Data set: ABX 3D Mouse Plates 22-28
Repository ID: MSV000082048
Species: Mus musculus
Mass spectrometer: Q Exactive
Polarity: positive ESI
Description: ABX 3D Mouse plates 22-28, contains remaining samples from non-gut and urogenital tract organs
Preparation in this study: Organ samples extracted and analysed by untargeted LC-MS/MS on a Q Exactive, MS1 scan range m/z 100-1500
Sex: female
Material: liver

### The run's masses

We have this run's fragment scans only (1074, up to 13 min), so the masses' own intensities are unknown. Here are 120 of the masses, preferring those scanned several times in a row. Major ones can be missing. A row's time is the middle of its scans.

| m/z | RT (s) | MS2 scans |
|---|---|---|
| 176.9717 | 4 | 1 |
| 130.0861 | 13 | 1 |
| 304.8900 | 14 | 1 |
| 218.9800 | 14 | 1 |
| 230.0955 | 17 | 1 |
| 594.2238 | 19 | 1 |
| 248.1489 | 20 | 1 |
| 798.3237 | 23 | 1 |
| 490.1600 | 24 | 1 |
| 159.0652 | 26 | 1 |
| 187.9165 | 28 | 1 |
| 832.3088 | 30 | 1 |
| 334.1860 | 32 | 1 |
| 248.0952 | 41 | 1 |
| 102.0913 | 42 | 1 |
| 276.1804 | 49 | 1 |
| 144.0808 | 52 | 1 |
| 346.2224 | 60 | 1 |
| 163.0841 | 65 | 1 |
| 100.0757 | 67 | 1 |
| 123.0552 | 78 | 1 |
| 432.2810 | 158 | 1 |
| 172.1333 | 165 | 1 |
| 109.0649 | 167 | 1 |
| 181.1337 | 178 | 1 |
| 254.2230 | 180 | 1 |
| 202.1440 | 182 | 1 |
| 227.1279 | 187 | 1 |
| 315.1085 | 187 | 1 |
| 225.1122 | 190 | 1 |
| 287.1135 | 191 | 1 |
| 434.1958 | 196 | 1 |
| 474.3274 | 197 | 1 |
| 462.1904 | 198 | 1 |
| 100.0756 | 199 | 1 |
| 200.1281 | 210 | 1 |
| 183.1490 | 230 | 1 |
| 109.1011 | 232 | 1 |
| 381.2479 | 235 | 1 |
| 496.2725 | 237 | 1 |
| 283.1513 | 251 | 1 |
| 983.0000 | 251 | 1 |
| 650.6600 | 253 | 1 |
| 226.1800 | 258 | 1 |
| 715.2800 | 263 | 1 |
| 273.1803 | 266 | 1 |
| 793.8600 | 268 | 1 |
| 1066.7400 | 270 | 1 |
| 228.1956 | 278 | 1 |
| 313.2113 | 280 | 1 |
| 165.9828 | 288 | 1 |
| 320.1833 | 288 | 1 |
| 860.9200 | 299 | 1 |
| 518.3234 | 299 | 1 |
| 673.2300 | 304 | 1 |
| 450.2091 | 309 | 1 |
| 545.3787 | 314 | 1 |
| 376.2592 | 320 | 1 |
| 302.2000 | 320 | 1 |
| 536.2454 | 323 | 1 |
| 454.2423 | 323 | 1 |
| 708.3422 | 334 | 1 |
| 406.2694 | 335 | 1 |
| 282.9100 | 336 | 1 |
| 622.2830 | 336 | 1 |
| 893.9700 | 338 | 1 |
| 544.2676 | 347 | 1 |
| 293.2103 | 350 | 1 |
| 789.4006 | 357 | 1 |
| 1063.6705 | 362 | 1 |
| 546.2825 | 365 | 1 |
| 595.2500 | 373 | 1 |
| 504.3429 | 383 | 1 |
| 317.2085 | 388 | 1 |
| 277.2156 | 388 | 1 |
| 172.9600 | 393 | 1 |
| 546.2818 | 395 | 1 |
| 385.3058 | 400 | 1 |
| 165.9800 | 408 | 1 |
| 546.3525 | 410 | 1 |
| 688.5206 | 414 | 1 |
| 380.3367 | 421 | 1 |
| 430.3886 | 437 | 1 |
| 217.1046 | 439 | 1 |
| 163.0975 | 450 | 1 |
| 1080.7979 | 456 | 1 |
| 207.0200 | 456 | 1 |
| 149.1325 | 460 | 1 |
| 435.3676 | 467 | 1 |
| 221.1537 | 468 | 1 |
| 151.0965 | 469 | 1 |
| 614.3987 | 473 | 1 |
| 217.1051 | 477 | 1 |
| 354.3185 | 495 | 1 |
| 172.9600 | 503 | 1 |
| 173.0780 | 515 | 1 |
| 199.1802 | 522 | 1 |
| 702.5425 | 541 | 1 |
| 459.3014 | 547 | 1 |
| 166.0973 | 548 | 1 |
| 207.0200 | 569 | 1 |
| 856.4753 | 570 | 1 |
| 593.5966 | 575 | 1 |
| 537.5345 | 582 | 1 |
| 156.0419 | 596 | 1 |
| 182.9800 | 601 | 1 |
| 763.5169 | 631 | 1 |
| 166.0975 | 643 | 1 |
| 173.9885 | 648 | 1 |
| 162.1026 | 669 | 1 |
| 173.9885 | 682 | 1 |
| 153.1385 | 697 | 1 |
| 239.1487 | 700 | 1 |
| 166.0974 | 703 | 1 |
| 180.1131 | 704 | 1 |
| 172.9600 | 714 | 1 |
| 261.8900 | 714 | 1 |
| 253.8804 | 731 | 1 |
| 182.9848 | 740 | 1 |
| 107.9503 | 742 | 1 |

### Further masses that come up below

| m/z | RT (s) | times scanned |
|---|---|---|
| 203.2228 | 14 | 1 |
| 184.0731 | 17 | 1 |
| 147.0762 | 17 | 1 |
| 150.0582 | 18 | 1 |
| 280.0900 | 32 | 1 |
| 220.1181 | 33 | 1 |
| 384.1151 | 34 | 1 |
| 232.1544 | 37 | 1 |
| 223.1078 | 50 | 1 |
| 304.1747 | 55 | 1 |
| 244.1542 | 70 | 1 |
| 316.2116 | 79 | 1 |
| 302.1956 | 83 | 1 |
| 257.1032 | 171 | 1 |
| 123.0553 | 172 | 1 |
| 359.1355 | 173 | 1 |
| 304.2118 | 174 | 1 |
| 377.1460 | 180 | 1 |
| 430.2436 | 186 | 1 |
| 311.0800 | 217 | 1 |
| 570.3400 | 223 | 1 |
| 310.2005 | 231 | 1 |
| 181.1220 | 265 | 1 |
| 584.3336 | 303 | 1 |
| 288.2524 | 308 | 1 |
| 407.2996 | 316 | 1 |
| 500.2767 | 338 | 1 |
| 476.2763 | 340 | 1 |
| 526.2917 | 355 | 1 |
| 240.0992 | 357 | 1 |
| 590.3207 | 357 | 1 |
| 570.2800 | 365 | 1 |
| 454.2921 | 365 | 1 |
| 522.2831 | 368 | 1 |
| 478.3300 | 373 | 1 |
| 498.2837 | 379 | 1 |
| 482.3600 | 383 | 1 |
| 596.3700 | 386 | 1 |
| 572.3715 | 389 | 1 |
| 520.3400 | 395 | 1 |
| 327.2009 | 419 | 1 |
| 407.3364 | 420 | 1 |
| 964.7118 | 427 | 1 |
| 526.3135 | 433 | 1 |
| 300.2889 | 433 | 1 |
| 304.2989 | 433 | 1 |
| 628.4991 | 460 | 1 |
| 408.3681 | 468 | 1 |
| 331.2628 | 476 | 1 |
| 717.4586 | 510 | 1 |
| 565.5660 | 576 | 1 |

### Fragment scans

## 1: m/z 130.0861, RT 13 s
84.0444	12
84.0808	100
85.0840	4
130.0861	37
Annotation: [M+H]+ of C6H11NO2; best candidate, uncertain: Pipecolic acid, O=C(O)C1CCCCN1. Likely class: Carboxylic acids and derivatives.
Chance of each structure for C6H11NO2 [M+H]+: Pipecolic acid, O=C(O)C1CCCCN1 0.69 | other 0.31
Assigned peaks: 84.0444 C4H6NO+ loss of C2H6O | 84.0808 C5H10N+ loss of CH2O2 | 130.0861 C6H12NO2+ (precursor)

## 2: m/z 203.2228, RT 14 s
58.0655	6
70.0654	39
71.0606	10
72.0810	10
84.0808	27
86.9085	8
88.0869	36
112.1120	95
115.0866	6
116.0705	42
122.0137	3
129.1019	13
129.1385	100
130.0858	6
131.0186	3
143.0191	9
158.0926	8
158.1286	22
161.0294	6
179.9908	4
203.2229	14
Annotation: [M+H]+ of C10H26N4, probably Spermine, NCCCNCCCCNCCCN. Likely class: Organonitrogen compounds.
Chance of each structure for C10H26N4 [M+H]+: Spermine, NCCCNCCCCNCCCN 0.85 | other 0.15
Assigned peaks: 58.0655 C3H8N+ | 70.0654 C4H8N+ | 71.0606 C3H7N2+ | 72.0810 C4H10N+ | 84.0808 C5H10N+ | 88.0869 C3H10N3+ | 129.1385 C7H17N2+ loss of C3H10N2 | 203.2229 C10H27N4+ (precursor)

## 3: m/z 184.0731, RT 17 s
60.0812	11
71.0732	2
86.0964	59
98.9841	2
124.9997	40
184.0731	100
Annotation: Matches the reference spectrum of Phosphocholine. Formula C5H15NO4P, ion [M]+, structure O=P(O)(O)OCC[N+](C)(C)C. Regioisomers cannot be ruled out by MS2. (Organonitrogen compounds).
Assigned peaks: 60.0812 C3H10N+ protonated trimethylamine | 86.0964 C5H12N+ loss of H3PO4 | 98.9841 H4O4P+ loss of C5H11N | 124.9997 C2H6O4P+ loss of C3H9N | 184.0731 C5H15NO4P+ (precursor)

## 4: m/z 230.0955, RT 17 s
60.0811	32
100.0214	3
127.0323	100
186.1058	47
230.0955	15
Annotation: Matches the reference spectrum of Ergothioneine. Formula C9H15N3O2S, ion [M+H]+, structure C[N+](C)(C)C(Cc1c[nH]c(=S)[nH]1)C(=O)[O-]. A positional isomer or stereoisomer could give the same spectrum. Compound class: Carboxylic acids and derivatives.
Assigned peaks: 60.0811 C3H10N+ protonated trimethylamine | 100.0214 C4H6NS+ | 127.0323 C5H7N2S+ | 186.1058 C8H16N3S+ loss of CO2 | 230.0955 C9H16N3O2S+ (precursor)

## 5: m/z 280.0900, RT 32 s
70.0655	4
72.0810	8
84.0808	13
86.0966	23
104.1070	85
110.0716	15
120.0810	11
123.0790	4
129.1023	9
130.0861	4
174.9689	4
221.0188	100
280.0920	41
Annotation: Best structure, with high confidence: Glycero-3-phosphocholine, C[N+](C)(C)CCOP(=O)([O-])OCC(O)CO (C8H20NO6P, [M+Na]+). Likely class: Glycerophospholipids.
Chance of each structure for C8H20NO6P [M+Na]+: Glycero-3-phosphocholine, C[N+](C)(C)CCOP(=O)([O-])OCC(O)CO 0.95 | other 0.05
Assigned peaks: 72.0810 C4H10N+ | 84.0808 C5H10N+ | 86.0966 C5H12N+ | 104.1070 C5H14NO+ choline | 120.0810 C8H10N+ | 130.0861 C6H12NO2+ | 221.0188 C5H11NaO6P+ loss of C3H9N | 280.0920 C8H20NNaO6P+ (precursor)

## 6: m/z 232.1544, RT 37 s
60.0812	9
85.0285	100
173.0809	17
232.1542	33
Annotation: Lipid: CAR 4:0 (C11H21NO4, [M+H]+).
Assigned peaks: 60.0812 C3H10N+ | 85.0285 C4H5O2+ | 173.0809 C8H13O4+ loss of C3H9N | 232.1542 C11H22NO4+ (precursor)

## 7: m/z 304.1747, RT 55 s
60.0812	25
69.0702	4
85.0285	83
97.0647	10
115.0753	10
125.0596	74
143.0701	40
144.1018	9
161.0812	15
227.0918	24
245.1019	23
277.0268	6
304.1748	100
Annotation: CAR 7:1;O2, C14H25NO6, [M+H]+; acylcarnitine by its class-specific fragments.
Assigned peaks: 60.0812 C3H10N+ | 69.0702 C5H9+ | 85.0285 C4H5O2+ | 97.0647 C6H9O+ | 115.0753 C6H11O2+ | 125.0596 C7H9O2+ | 143.0701 C7H11O3+ | 144.1018 C7H14NO2+ | 161.0812 C7H13O4+ | 227.0918 C11H15O5+ | 245.1019 C11H17O6+ loss of C3H9N | 304.1748 C14H26NO6+ (precursor)

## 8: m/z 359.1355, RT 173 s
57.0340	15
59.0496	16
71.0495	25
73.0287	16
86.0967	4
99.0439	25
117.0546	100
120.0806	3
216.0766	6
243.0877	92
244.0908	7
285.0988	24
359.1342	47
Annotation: [M+H]+ of C17H18N4O5; a weak lead is CC(=O)C(O)C(O)Cn1c2nc(=O)[nH]c(=O)c-2nc2cc(C)c(C)cc21 or something close to it.
Chance of each structure: CC(=O)C(O)C(O)Cn1c2nc(=O)[nH]c(=O)c-2nc2cc(C)c(C)cc21 as [M+H]+ 0.17 | Cc1cc2nc3c(=O)[nH]c(=O)nc-3n(CC3OCC(O)C3O)c2cc1C as [M+H]+ 0.15 | Riboflavin, Cc1cc2nc3c(=O)[nH]c(=O)nc-3n(CC(O)C(O)C(O)CO)c2cc1C as [M+H-H2O]+ 0.05 | Cc1cc2nc3c(=O)[nH]c(=O)nc-3n(CC(O)C3COCO3)c2cc1C as [M+H]+ 0.04 | other 0.59
Assigned peaks: 57.0340 C3H5O+ | 59.0496 C3H7O+ | 71.0495 C4H7O+ | 73.0287 C3H5O2+ | 86.0967 C5H12N+ | 99.0439 C5H7O2+ | 117.0546 C5H9O3+ | 216.0766 C11H10N3O2+ | 243.0877 C12H11N4O2+ | 285.0988 C14H13N4O3+ loss of C3H6O2 | 359.1342 C17H19N4O5+ (precursor)

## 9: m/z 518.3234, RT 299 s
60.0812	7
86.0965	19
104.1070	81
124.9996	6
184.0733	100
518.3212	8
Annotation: lysophosphatidylcholine; LPC 18:3; C26H48NO7P; [M+H]+. Double-bond position and branching are not determined.
Assigned peaks: 60.0812 C3H10N+ | 86.0965 C5H12N+ | 104.1070 C5H14NO+ | 124.9996 C2H6O4P+ | 184.0733 C5H15NO4P+ | 518.3212 C26H49NO7P+ (precursor)

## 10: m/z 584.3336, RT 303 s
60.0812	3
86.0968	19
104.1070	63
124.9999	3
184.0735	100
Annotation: A weak lead: LPC 22:6;O, C30H50NO8P, [M+H]+.
Assigned peaks: 86.0968 C5H12N+ | 104.1070 C5H14NO+ | 184.0735 C5H15NO4P+

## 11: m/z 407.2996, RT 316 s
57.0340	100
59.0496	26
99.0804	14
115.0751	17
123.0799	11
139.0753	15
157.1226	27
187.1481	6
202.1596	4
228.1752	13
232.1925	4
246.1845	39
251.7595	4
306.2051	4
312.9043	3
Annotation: [M+H]+ of C21H42O7; best candidate, uncertain: C=CCOCC(C)OCC(C)OCC(C)OCC(C)OCC(C)OCC(C)O. Likely class: Organooxygen compounds.
Chance of each structure for C21H42O7 [M+H]+: C=CCOCC(C)OCC(C)OCC(C)OCC(C)OCC(C)OCC(C)O 0.55 | other 0.45
Assigned peaks: 57.0340 C3H5O+ | 59.0496 C3H7O+ | 99.0804 C6H11O+ | 115.0751 C6H11O2+ | 123.0799 C8H11O+ | 139.0753 C8H11O2+ | 157.1226 C9H17O2+ | 187.1481 C14H19+

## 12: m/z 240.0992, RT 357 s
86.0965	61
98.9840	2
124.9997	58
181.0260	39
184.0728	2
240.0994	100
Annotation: [M]+ of C8H19NO5P; a weak lead is C[N+](C)(C)CCOP(=O)(O)OCCC=O or something close to it. Likely class: Organic phosphoric acids and derivatives.
Assigned peaks: 86.0965 C5H12N+ | 124.9997 C2H6O4P+ | 181.0260 C5H10O5P+ loss of C3H9N | 240.0994 C8H19NO5P+ (precursor)

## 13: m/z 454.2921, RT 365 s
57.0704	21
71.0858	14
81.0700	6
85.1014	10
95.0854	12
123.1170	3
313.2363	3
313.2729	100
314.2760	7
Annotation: Lipid: LPE 16:0 (C21H44NO7P, [M+H]+).
Assigned peaks: 57.0704 C4H9+ | 71.0858 C5H11+ | 81.0700 C6H9+ | 85.1014 C6H13+ | 95.0854 C7H11+ | 313.2729 C19H37O3+

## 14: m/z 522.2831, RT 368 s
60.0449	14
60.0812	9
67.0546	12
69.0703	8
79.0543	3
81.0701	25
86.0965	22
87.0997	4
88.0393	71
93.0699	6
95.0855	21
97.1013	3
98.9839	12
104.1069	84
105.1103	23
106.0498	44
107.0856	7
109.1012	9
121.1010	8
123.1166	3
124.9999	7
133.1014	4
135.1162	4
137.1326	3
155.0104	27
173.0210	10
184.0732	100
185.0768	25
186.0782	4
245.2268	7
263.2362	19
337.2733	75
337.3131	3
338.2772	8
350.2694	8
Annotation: A weak lead: LPS 18:2, C24H44NO9P, [M+H]+.
Assigned peaks: 60.0449 C2H6NO+ | 60.0812 C3H10N+ | 67.0546 C5H7+ | 69.0703 C5H9+ | 81.0701 C6H9+ | 86.0965 C5H12N+ | 88.0393 C3H6NO2+ | 93.0699 C7H9+ | 95.0855 C7H11+ | 98.9839 H4O4P+ | 104.1069 C5H14NO+ | 106.0498 C3H8NO3+ | 107.0856 C8H11+ | 109.1012 C8H13+ | 121.1010 C9H13+ | 124.9999 C2H6O4P+ | 135.1162 C10H15+ | 155.0104 C3H8O5P+ | 173.0210 C3H10O6P+ | 184.0732 C5H15NO4P+ | 245.2268 C18H29+ | 263.2362 C18H31O+ | 337.2733 C21H37O3+ | 350.2694 C21H36NO3+

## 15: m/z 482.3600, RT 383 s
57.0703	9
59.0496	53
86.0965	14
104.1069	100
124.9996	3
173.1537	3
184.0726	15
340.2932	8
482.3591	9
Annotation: C24H52NO6P, [M+H]+: LPC O-16:0 or an isomer (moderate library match). Class: ether lysophosphatidylcholine.
Assigned peaks: 57.0703 C4H9+ | 86.0965 C5H12N+ | 104.1069 C5H14NO+ | 124.9996 C2H6O4P+ | 184.0726 C5H15NO4P+ | 482.3591 C24H53NO6P+ (precursor)

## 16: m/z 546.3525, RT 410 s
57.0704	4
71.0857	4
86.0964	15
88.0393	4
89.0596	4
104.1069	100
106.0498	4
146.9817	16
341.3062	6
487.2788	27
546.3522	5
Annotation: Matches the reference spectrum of LPC 18:0: C26H54NO7P, ion [M+Na]+. The spectrum gives chain length, not branching or attachment site. Belongs to lysophosphatidylcholine.
Assigned peaks: 57.0704 C4H9+ | 71.0857 C5H11+ | 86.0964 C5H12N+ | 104.1069 C5H14NO+ | 146.9817 C2H5NaO4P+ | 341.3062 C21H41O3+ | 487.2788 C23H45NaO7P+ loss of C3H9N | 546.3522 C26H54NNaO7P+ (precursor)

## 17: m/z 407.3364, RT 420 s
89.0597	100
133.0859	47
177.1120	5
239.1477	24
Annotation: [M+H]+ of C22H46O6; probably Laureth-5, CCCCCCCCCCCCOCCOCCOCCOCCOCCO or a near isomer. Likely class: Organooxygen compounds.

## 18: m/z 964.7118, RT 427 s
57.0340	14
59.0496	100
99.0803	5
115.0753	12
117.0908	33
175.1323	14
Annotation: [M+NH4]+ of C48H98O17, probably CC(O)COC(C)COC(C)COC(C)COC(C)COC(C)COC(C)COC(C)COC(C)COC(C)COC(C)COC(C)COC(C)COC(C)COC(C)COC(C)CO. Likely class: Organooxygen compounds.
Chance of each structure for C48H98O17 [M+NH4]+: CC(O)COC(C)COC(C)COC(C)COC(C)COC(C)COC(C)COC(C)COC(C)COC(C)COC(C)COC(C)COC(C)COC(C)COC(C)COC(C)CO 0.74 | other 0.26
Assigned peaks: 57.0340 C3H5O+ | 59.0496 C3H7O+ | 99.0803 C6H11O+ | 115.0753 C6H11O2+ | 117.0908 C6H13O2+ | 175.1323 C9H19O3+

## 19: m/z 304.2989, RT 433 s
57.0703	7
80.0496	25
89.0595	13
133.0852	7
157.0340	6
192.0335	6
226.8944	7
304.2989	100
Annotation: [M]+ of C21H38N; a weak lead is Cetylpyridinium, CCCCCCCCCCCCCCCC[n+]1ccccc1 or something close to it.

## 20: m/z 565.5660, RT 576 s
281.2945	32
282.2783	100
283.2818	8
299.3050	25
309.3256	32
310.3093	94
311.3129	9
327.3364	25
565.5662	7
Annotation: [M+H]+ of C36H72N2O2; probably N-[2-(hexadecanoylamino)ethyl]octadecanamide, CCCCCCCCCCCCCCCCCC(=O)NCCNC(=O)CCCCCCCCCCCCCCC or a near isomer. Likely class: Fatty Acyls.
Assigned peaks: 281.2945 C18H37N2+ | 282.2783 C18H36NO+ | 299.3050 C18H39N2O+ | 309.3256 C20H41N2+ | 310.3093 C20H40NO+ | 327.3364 C20H43N2O+ | 565.5662 C36H73N2O2+ (precursor)

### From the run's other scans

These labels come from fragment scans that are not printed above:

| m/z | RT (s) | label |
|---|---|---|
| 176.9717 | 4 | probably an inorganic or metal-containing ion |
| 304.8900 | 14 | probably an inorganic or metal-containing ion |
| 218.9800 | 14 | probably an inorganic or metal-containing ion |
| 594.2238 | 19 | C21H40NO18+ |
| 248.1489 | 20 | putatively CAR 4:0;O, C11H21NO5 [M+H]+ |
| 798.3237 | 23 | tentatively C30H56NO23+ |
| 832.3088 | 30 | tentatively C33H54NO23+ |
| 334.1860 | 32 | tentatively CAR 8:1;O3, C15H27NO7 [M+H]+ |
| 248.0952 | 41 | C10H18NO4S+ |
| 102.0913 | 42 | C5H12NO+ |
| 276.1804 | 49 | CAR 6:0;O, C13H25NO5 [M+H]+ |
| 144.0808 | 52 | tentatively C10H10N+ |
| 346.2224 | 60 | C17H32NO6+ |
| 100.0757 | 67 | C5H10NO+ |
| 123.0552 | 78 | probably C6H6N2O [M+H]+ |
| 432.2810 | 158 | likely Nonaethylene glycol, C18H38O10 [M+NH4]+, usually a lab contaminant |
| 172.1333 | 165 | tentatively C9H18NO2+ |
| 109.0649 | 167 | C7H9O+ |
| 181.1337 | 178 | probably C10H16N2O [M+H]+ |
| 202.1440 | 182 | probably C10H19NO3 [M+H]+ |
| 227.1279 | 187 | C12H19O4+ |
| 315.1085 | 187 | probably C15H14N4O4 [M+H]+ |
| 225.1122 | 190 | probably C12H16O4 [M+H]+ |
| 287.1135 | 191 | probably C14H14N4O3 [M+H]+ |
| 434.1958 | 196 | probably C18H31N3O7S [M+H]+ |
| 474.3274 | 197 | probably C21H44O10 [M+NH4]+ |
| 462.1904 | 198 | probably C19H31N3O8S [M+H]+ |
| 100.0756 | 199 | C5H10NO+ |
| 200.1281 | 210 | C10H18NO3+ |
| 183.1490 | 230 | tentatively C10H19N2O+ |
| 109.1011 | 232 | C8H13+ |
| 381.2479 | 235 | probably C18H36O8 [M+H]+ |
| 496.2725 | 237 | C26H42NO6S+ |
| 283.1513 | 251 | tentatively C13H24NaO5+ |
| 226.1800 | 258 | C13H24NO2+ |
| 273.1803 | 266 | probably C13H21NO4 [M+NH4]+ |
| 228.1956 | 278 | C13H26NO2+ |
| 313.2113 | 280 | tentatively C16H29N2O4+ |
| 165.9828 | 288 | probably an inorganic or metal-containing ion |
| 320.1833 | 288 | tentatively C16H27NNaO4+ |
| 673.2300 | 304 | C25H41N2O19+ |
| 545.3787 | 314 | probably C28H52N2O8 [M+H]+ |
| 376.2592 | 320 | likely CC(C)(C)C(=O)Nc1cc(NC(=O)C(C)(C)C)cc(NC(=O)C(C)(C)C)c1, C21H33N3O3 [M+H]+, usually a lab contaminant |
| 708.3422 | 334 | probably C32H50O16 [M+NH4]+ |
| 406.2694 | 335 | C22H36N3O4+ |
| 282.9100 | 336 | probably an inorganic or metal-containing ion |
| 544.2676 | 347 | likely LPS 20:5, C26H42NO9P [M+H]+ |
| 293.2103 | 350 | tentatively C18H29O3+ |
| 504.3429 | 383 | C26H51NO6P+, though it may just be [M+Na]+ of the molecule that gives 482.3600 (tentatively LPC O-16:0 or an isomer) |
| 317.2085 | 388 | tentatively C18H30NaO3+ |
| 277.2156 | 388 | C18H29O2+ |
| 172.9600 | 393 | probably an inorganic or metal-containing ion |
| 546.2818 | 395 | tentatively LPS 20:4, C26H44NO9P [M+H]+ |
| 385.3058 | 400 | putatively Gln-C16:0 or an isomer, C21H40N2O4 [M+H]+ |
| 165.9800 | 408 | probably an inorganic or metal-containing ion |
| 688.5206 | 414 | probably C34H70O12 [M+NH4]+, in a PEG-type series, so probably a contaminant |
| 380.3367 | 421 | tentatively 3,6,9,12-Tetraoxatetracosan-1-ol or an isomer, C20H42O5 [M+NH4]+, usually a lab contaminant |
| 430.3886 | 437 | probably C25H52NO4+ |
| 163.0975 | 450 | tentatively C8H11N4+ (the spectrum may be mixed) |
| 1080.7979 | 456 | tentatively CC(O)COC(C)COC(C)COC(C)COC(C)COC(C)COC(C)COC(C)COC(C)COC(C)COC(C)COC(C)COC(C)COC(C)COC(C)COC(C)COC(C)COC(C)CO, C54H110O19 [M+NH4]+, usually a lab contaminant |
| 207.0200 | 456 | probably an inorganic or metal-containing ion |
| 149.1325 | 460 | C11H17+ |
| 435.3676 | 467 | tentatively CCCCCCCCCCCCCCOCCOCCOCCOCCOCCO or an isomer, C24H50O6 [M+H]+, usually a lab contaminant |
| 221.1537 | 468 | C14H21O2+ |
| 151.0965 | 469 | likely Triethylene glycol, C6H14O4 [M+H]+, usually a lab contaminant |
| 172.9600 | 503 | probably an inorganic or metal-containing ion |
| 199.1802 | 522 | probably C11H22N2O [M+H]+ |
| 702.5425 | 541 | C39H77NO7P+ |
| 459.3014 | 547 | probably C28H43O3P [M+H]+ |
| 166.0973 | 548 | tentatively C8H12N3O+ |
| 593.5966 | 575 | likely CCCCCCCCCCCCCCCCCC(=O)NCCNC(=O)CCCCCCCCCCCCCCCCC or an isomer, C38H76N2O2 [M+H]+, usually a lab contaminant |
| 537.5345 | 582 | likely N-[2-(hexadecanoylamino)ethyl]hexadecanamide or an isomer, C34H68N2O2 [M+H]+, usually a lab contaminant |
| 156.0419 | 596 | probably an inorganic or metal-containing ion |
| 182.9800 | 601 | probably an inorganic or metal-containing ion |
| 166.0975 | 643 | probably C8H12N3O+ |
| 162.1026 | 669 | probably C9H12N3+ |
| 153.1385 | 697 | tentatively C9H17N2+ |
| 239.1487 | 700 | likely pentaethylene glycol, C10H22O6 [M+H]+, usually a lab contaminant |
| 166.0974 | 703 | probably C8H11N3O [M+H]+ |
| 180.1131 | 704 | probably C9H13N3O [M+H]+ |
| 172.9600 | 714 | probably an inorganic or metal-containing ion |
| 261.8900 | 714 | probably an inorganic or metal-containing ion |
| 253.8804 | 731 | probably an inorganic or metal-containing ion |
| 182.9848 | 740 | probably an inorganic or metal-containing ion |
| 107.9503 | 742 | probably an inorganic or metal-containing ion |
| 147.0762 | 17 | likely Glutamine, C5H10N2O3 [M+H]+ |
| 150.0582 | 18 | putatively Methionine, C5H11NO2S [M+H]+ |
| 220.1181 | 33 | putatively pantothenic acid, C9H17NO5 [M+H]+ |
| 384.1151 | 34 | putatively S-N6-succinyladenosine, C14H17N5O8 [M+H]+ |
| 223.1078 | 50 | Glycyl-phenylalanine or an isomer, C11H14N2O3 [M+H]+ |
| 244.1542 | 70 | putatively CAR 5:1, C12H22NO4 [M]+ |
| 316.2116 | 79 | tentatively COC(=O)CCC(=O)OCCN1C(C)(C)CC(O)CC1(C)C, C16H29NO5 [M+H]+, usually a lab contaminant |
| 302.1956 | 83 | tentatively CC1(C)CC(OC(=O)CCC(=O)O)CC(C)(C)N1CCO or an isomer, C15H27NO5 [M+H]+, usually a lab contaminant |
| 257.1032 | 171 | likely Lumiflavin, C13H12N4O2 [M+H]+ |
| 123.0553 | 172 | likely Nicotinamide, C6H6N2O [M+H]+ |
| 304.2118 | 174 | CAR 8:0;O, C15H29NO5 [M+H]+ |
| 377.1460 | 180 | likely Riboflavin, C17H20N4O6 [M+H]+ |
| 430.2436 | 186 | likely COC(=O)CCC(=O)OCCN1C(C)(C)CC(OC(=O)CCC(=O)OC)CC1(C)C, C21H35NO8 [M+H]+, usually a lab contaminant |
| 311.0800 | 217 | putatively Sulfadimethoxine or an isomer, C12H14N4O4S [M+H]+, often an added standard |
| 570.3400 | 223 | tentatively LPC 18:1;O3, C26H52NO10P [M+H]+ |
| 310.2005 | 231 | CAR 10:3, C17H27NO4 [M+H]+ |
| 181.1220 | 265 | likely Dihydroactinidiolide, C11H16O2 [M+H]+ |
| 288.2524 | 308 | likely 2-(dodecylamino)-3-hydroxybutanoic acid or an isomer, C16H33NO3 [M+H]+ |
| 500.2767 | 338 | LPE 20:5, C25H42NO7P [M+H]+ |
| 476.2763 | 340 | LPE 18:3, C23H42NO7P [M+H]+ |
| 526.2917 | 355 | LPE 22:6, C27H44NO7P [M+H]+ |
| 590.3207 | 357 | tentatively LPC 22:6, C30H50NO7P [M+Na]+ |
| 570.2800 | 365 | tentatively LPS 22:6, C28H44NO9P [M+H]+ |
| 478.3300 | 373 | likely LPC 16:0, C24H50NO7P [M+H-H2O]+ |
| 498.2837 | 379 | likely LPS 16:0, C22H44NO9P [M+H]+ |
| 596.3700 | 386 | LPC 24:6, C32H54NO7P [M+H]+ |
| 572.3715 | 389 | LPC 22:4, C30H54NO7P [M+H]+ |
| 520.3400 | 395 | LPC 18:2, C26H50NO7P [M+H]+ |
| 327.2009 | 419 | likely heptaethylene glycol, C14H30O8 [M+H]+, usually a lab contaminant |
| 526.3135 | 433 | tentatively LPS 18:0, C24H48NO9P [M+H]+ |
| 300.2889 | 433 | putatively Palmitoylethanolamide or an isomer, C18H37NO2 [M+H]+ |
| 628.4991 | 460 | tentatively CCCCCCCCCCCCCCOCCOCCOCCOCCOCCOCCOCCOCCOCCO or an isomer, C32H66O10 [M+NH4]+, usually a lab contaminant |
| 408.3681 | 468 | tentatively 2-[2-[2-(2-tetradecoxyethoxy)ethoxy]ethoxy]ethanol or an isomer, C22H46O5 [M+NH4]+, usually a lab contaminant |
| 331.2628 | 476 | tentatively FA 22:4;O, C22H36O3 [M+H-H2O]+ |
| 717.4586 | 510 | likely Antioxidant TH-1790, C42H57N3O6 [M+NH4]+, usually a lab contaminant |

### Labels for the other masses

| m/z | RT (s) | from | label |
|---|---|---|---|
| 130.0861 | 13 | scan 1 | tentatively Pipecolic acid, C6H11NO2 [M+H]+ |
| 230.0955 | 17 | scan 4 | putatively Ergothioneine, C9H15N3O2S [M+H]+ |
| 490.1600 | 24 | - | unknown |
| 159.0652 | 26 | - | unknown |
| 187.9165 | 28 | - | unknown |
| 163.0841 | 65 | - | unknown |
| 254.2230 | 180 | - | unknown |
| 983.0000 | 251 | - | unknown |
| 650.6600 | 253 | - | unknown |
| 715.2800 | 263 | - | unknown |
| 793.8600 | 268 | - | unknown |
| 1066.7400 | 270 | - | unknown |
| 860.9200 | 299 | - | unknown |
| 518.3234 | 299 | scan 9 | LPC 18:3, C26H48NO7P [M+H]+ |
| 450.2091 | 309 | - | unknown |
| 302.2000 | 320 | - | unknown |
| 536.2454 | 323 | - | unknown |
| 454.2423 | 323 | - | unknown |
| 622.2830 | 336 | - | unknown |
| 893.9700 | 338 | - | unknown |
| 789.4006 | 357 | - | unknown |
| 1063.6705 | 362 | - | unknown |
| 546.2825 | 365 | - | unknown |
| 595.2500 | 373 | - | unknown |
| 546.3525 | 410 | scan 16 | putatively LPC 18:0, C26H54NO7P [M+Na]+ |
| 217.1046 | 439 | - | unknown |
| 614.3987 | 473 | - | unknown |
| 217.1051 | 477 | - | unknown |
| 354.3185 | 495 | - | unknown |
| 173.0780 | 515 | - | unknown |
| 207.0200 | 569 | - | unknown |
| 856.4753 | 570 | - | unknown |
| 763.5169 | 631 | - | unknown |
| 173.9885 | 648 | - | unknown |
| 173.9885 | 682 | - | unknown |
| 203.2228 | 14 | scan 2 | likely Spermine, C10H26N4 [M+H]+ |
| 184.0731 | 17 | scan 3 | putatively Phosphocholine, C5H15NO4P [M]+ |
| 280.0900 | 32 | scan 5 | Glycero-3-phosphocholine, C8H20NO6P [M+Na]+ |
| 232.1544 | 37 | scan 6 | CAR 4:0, C11H21NO4 [M+H]+ |
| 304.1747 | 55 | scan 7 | CAR 7:1;O2, C14H25NO6 [M+H]+ |
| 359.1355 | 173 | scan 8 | tentatively CC(=O)C(O)C(O)Cn1c2nc(=O)[nH]c(=O)c-2nc2cc(C)c(C)cc21 or an isomer, C17H18N4O5 [M+H]+ |
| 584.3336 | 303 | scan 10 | tentatively LPC 22:6;O, C30H50NO8P [M+H]+ |
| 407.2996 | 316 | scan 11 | tentatively C=CCOCC(C)OCC(C)OCC(C)OCC(C)OCC(C)OCC(C)O, C21H42O7 [M+H]+, usually a lab contaminant |
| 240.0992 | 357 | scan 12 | tentatively C[N+](C)(C)CCOP(=O)(O)OCCC=O or an isomer, C8H19NO5P [M]+ |
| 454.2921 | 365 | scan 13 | LPE 16:0, C21H44NO7P [M+H]+ |
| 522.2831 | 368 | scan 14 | tentatively LPS 18:2, C24H44NO9P [M+H]+ |
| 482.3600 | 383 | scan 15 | tentatively LPC O-16:0 or an isomer, C24H52NO6P [M+H]+ |
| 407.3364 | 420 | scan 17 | likely Laureth-5 or an isomer, C22H46O6 [M+H]+, usually a lab contaminant |
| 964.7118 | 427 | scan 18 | likely CC(O)COC(C)COC(C)COC(C)COC(C)COC(C)COC(C)COC(C)COC(C)COC(C)COC(C)COC(C)COC(C)COC(C)COC(C)COC(C)CO, C48H98O17 [M+NH4]+, usually a lab contaminant |
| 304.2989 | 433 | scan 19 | tentatively Cetylpyridinium or an isomer, C21H38N [M]+, usually a lab contaminant |
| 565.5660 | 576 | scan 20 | likely N-[2-(hexadecanoylamino)ethyl]octadecanamide or an isomer, C36H72N2O2 [M+H]+, usually a lab contaminant |

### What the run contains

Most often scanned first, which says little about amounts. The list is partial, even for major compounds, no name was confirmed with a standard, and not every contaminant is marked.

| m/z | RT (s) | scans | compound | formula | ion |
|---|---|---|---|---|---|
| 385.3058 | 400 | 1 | putatively Gln-C16:0 or an isomer | C21H40N2O4 | [M+H]+ |
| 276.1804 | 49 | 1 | CAR 6:0;O | C13H25NO5 | [M+H]+ |
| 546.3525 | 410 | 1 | putatively LPC 18:0 | C26H54NO7P | [M+Na]+ |
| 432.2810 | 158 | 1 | likely Nonaethylene glycol, usually a lab contaminant | C18H38O10 | [M+NH4]+ |
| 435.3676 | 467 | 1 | tentatively CCCCCCCCCCCCCCOCCOCCOCCOCCOCCO or an isomer, usually a lab contaminant | C24H50O6 | [M+H]+ |
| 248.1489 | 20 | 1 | putatively CAR 4:0;O | C11H21NO5 | [M+H]+ |
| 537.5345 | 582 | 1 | likely N-[2-(hexadecanoylamino)ethyl]hexadecanamide or an isomer, usually a lab contaminant | C34H68N2O2 | [M+H]+ |
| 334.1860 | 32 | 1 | tentatively CAR 8:1;O3 | C15H27NO7 | [M+H]+ |
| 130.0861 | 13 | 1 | tentatively Pipecolic acid | C6H11NO2 | [M+H]+ |
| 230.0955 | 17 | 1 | putatively Ergothioneine | C9H15N3O2S | [M+H]+ |
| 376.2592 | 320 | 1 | likely CC(C)(C)C(=O)Nc1cc(NC(=O)C(C)(C)C)cc(NC(=O)C(C)(C)C)c1, usually a lab contaminant | C21H33N3O3 | [M+H]+ |
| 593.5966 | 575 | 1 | likely CCCCCCCCCCCCCCCCCC(=O)NCCNC(=O)CCCCCCCCCCCCCCCCC or an isomer, usually a lab contaminant | C38H76N2O2 | [M+H]+ |
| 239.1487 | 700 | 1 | likely pentaethylene glycol, usually a lab contaminant | C10H22O6 | [M+H]+ |
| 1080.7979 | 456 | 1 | tentatively CC(O)COC(C)COC(C)COC(C)COC(C)COC(C)COC(C)COC(C)COC(C)COC(C)COC(C)COC(C)COC(C)COC(C)COC(C)COC(C)COC(C)COC(C)CO, usually a lab contaminant | C54H110O19 | [M+NH4]+ |
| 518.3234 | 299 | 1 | LPC 18:3 | C26H48NO7P | [M+H]+ |
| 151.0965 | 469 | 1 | likely Triethylene glycol, usually a lab contaminant | C6H14O4 | [M+H]+ |
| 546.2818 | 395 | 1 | tentatively LPS 20:4 | C26H44NO9P | [M+H]+ |
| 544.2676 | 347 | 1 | likely LPS 20:5 | C26H42NO9P | [M+H]+ |
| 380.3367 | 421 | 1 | tentatively 3,6,9,12-Tetraoxatetracosan-1-ol or an isomer, usually a lab contaminant | C20H42O5 | [M+NH4]+ |
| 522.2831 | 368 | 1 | tentatively LPS 18:2 | C24H44NO9P | [M+H]+ |
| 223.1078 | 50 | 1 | Glycyl-phenylalanine or an isomer | C11H14N2O3 | [M+H]+ |
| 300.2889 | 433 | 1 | putatively Palmitoylethanolamide or an isomer | C18H37NO2 | [M+H]+ |
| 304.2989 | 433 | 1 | tentatively Cetylpyridinium or an isomer, usually a lab contaminant | C21H38N | [M]+ |
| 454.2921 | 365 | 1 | LPE 16:0 | C21H44NO7P | [M+H]+ |
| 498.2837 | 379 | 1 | likely LPS 16:0 | C22H44NO9P | [M+H]+ |
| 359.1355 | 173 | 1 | tentatively CC(=O)C(O)C(O)Cn1c2nc(=O)[nH]c(=O)c-2nc2cc(C)c(C)cc21 or an isomer | C17H18N4O5 | [M+H]+ |
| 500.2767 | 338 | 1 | LPE 20:5 | C25H42NO7P | [M+H]+ |
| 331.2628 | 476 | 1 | tentatively FA 22:4;O | C22H36O3 | [M+H-H2O]+ |
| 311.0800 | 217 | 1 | putatively Sulfadimethoxine or an isomer, often an added standard | C12H14N4O4S | [M+H]+ |
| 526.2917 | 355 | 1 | LPE 22:6 | C27H44NO7P | [M+H]+ |
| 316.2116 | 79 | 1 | tentatively COC(=O)CCC(=O)OCCN1C(C)(C)CC(O)CC1(C)C, usually a lab contaminant | C16H29NO5 | [M+H]+ |
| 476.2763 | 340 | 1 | LPE 18:3 | C23H42NO7P | [M+H]+ |
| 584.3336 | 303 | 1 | tentatively LPC 22:6;O | C30H50NO8P | [M+H]+ |
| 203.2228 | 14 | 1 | likely Spermine | C10H26N4 | [M+H]+ |
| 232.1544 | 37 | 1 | CAR 4:0 | C11H21NO4 | [M+H]+ |
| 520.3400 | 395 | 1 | LPC 18:2 | C26H50NO7P | [M+H]+ |
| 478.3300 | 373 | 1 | likely LPC 16:0 | C24H50NO7P | [M+H-H2O]+ |
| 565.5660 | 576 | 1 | likely N-[2-(hexadecanoylamino)ethyl]octadecanamide or an isomer, usually a lab contaminant | C36H72N2O2 | [M+H]+ |
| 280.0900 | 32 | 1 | Glycero-3-phosphocholine | C8H20NO6P | [M+Na]+ |
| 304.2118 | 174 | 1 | CAR 8:0;O | C15H29NO5 | [M+H]+ |
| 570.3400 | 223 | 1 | tentatively LPC 18:1;O3 | C26H52NO10P | [M+H]+ |
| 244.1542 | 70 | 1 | putatively CAR 5:1 | C12H22NO4 | [M]+ |
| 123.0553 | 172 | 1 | likely Nicotinamide | C6H6N2O | [M+H]+ |
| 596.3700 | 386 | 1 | LPC 24:6 | C32H54NO7P | [M+H]+ |
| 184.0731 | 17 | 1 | putatively Phosphocholine | C5H15NO4P | [M]+ |
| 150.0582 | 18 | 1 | putatively Methionine | C5H11NO2S | [M+H]+ |
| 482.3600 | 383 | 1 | tentatively LPC O-16:0 or an isomer | C24H52NO6P | [M+H]+ |
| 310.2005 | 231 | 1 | CAR 10:3 | C17H27NO4 | [M+H]+ |
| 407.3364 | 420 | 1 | likely Laureth-5 or an isomer, usually a lab contaminant | C22H46O6 | [M+H]+ |
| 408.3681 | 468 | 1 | tentatively 2-[2-[2-(2-tetradecoxyethoxy)ethoxy]ethoxy]ethanol or an isomer, usually a lab contaminant | C22H46O5 | [M+NH4]+ |
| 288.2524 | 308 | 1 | likely 2-(dodecylamino)-3-hydroxybutanoic acid or an isomer | C16H33NO3 | [M+H]+ |
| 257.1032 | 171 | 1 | likely Lumiflavin | C13H12N4O2 | [M+H]+ |
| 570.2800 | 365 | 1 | tentatively LPS 22:6 | C28H44NO9P | [M+H]+ |
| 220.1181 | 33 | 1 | putatively pantothenic acid | C9H17NO5 | [M+H]+ |
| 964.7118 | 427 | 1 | likely CC(O)COC(C)COC(C)COC(C)COC(C)COC(C)COC(C)COC(C)COC(C)COC(C)COC(C)COC(C)COC(C)COC(C)COC(C)COC(C)CO, usually a lab contaminant | C48H98O17 | [M+NH4]+ |
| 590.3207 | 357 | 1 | tentatively LPC 22:6 | C30H50NO7P | [M+Na]+ |
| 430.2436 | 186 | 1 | likely COC(=O)CCC(=O)OCCN1C(C)(C)CC(OC(=O)CCC(=O)OC)CC1(C)C, usually a lab contaminant | C21H35NO8 | [M+H]+ |
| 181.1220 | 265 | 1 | likely Dihydroactinidiolide | C11H16O2 | [M+H]+ |
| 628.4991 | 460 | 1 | tentatively CCCCCCCCCCCCCCOCCOCCOCCOCCOCCOCCOCCOCCOCCO or an isomer, usually a lab contaminant | C32H66O10 | [M+NH4]+ |
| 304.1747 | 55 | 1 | CAR 7:1;O2 | C14H25NO6 | [M+H]+ |
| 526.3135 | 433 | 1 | tentatively LPS 18:0 | C24H48NO9P | [M+H]+ |
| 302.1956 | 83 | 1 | tentatively CC1(C)CC(OC(=O)CCC(=O)O)CC(C)(C)N1CCO or an isomer, usually a lab contaminant | C15H27NO5 | [M+H]+ |
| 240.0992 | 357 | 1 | tentatively C[N+](C)(C)CCOP(=O)(O)OCCC=O or an isomer | C8H19NO5P | [M]+ |
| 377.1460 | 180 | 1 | likely Riboflavin | C17H20N4O6 | [M+H]+ |
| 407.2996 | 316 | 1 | tentatively C=CCOCC(C)OCC(C)OCC(C)OCC(C)OCC(C)OCC(C)O, usually a lab contaminant | C21H42O7 | [M+H]+ |
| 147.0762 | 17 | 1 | likely Glutamine | C5H10N2O3 | [M+H]+ |
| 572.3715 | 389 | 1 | LPC 22:4 | C30H54NO7P | [M+H]+ |
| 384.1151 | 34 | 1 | putatively S-N6-succinyladenosine | C14H17N5O8 | [M+H]+ |
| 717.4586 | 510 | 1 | likely Antioxidant TH-1790, usually a lab contaminant | C42H57N3O6 | [M+NH4]+ |
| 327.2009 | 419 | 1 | likely heptaethylene glycol, usually a lab contaminant | C14H30O8 | [M+H]+ |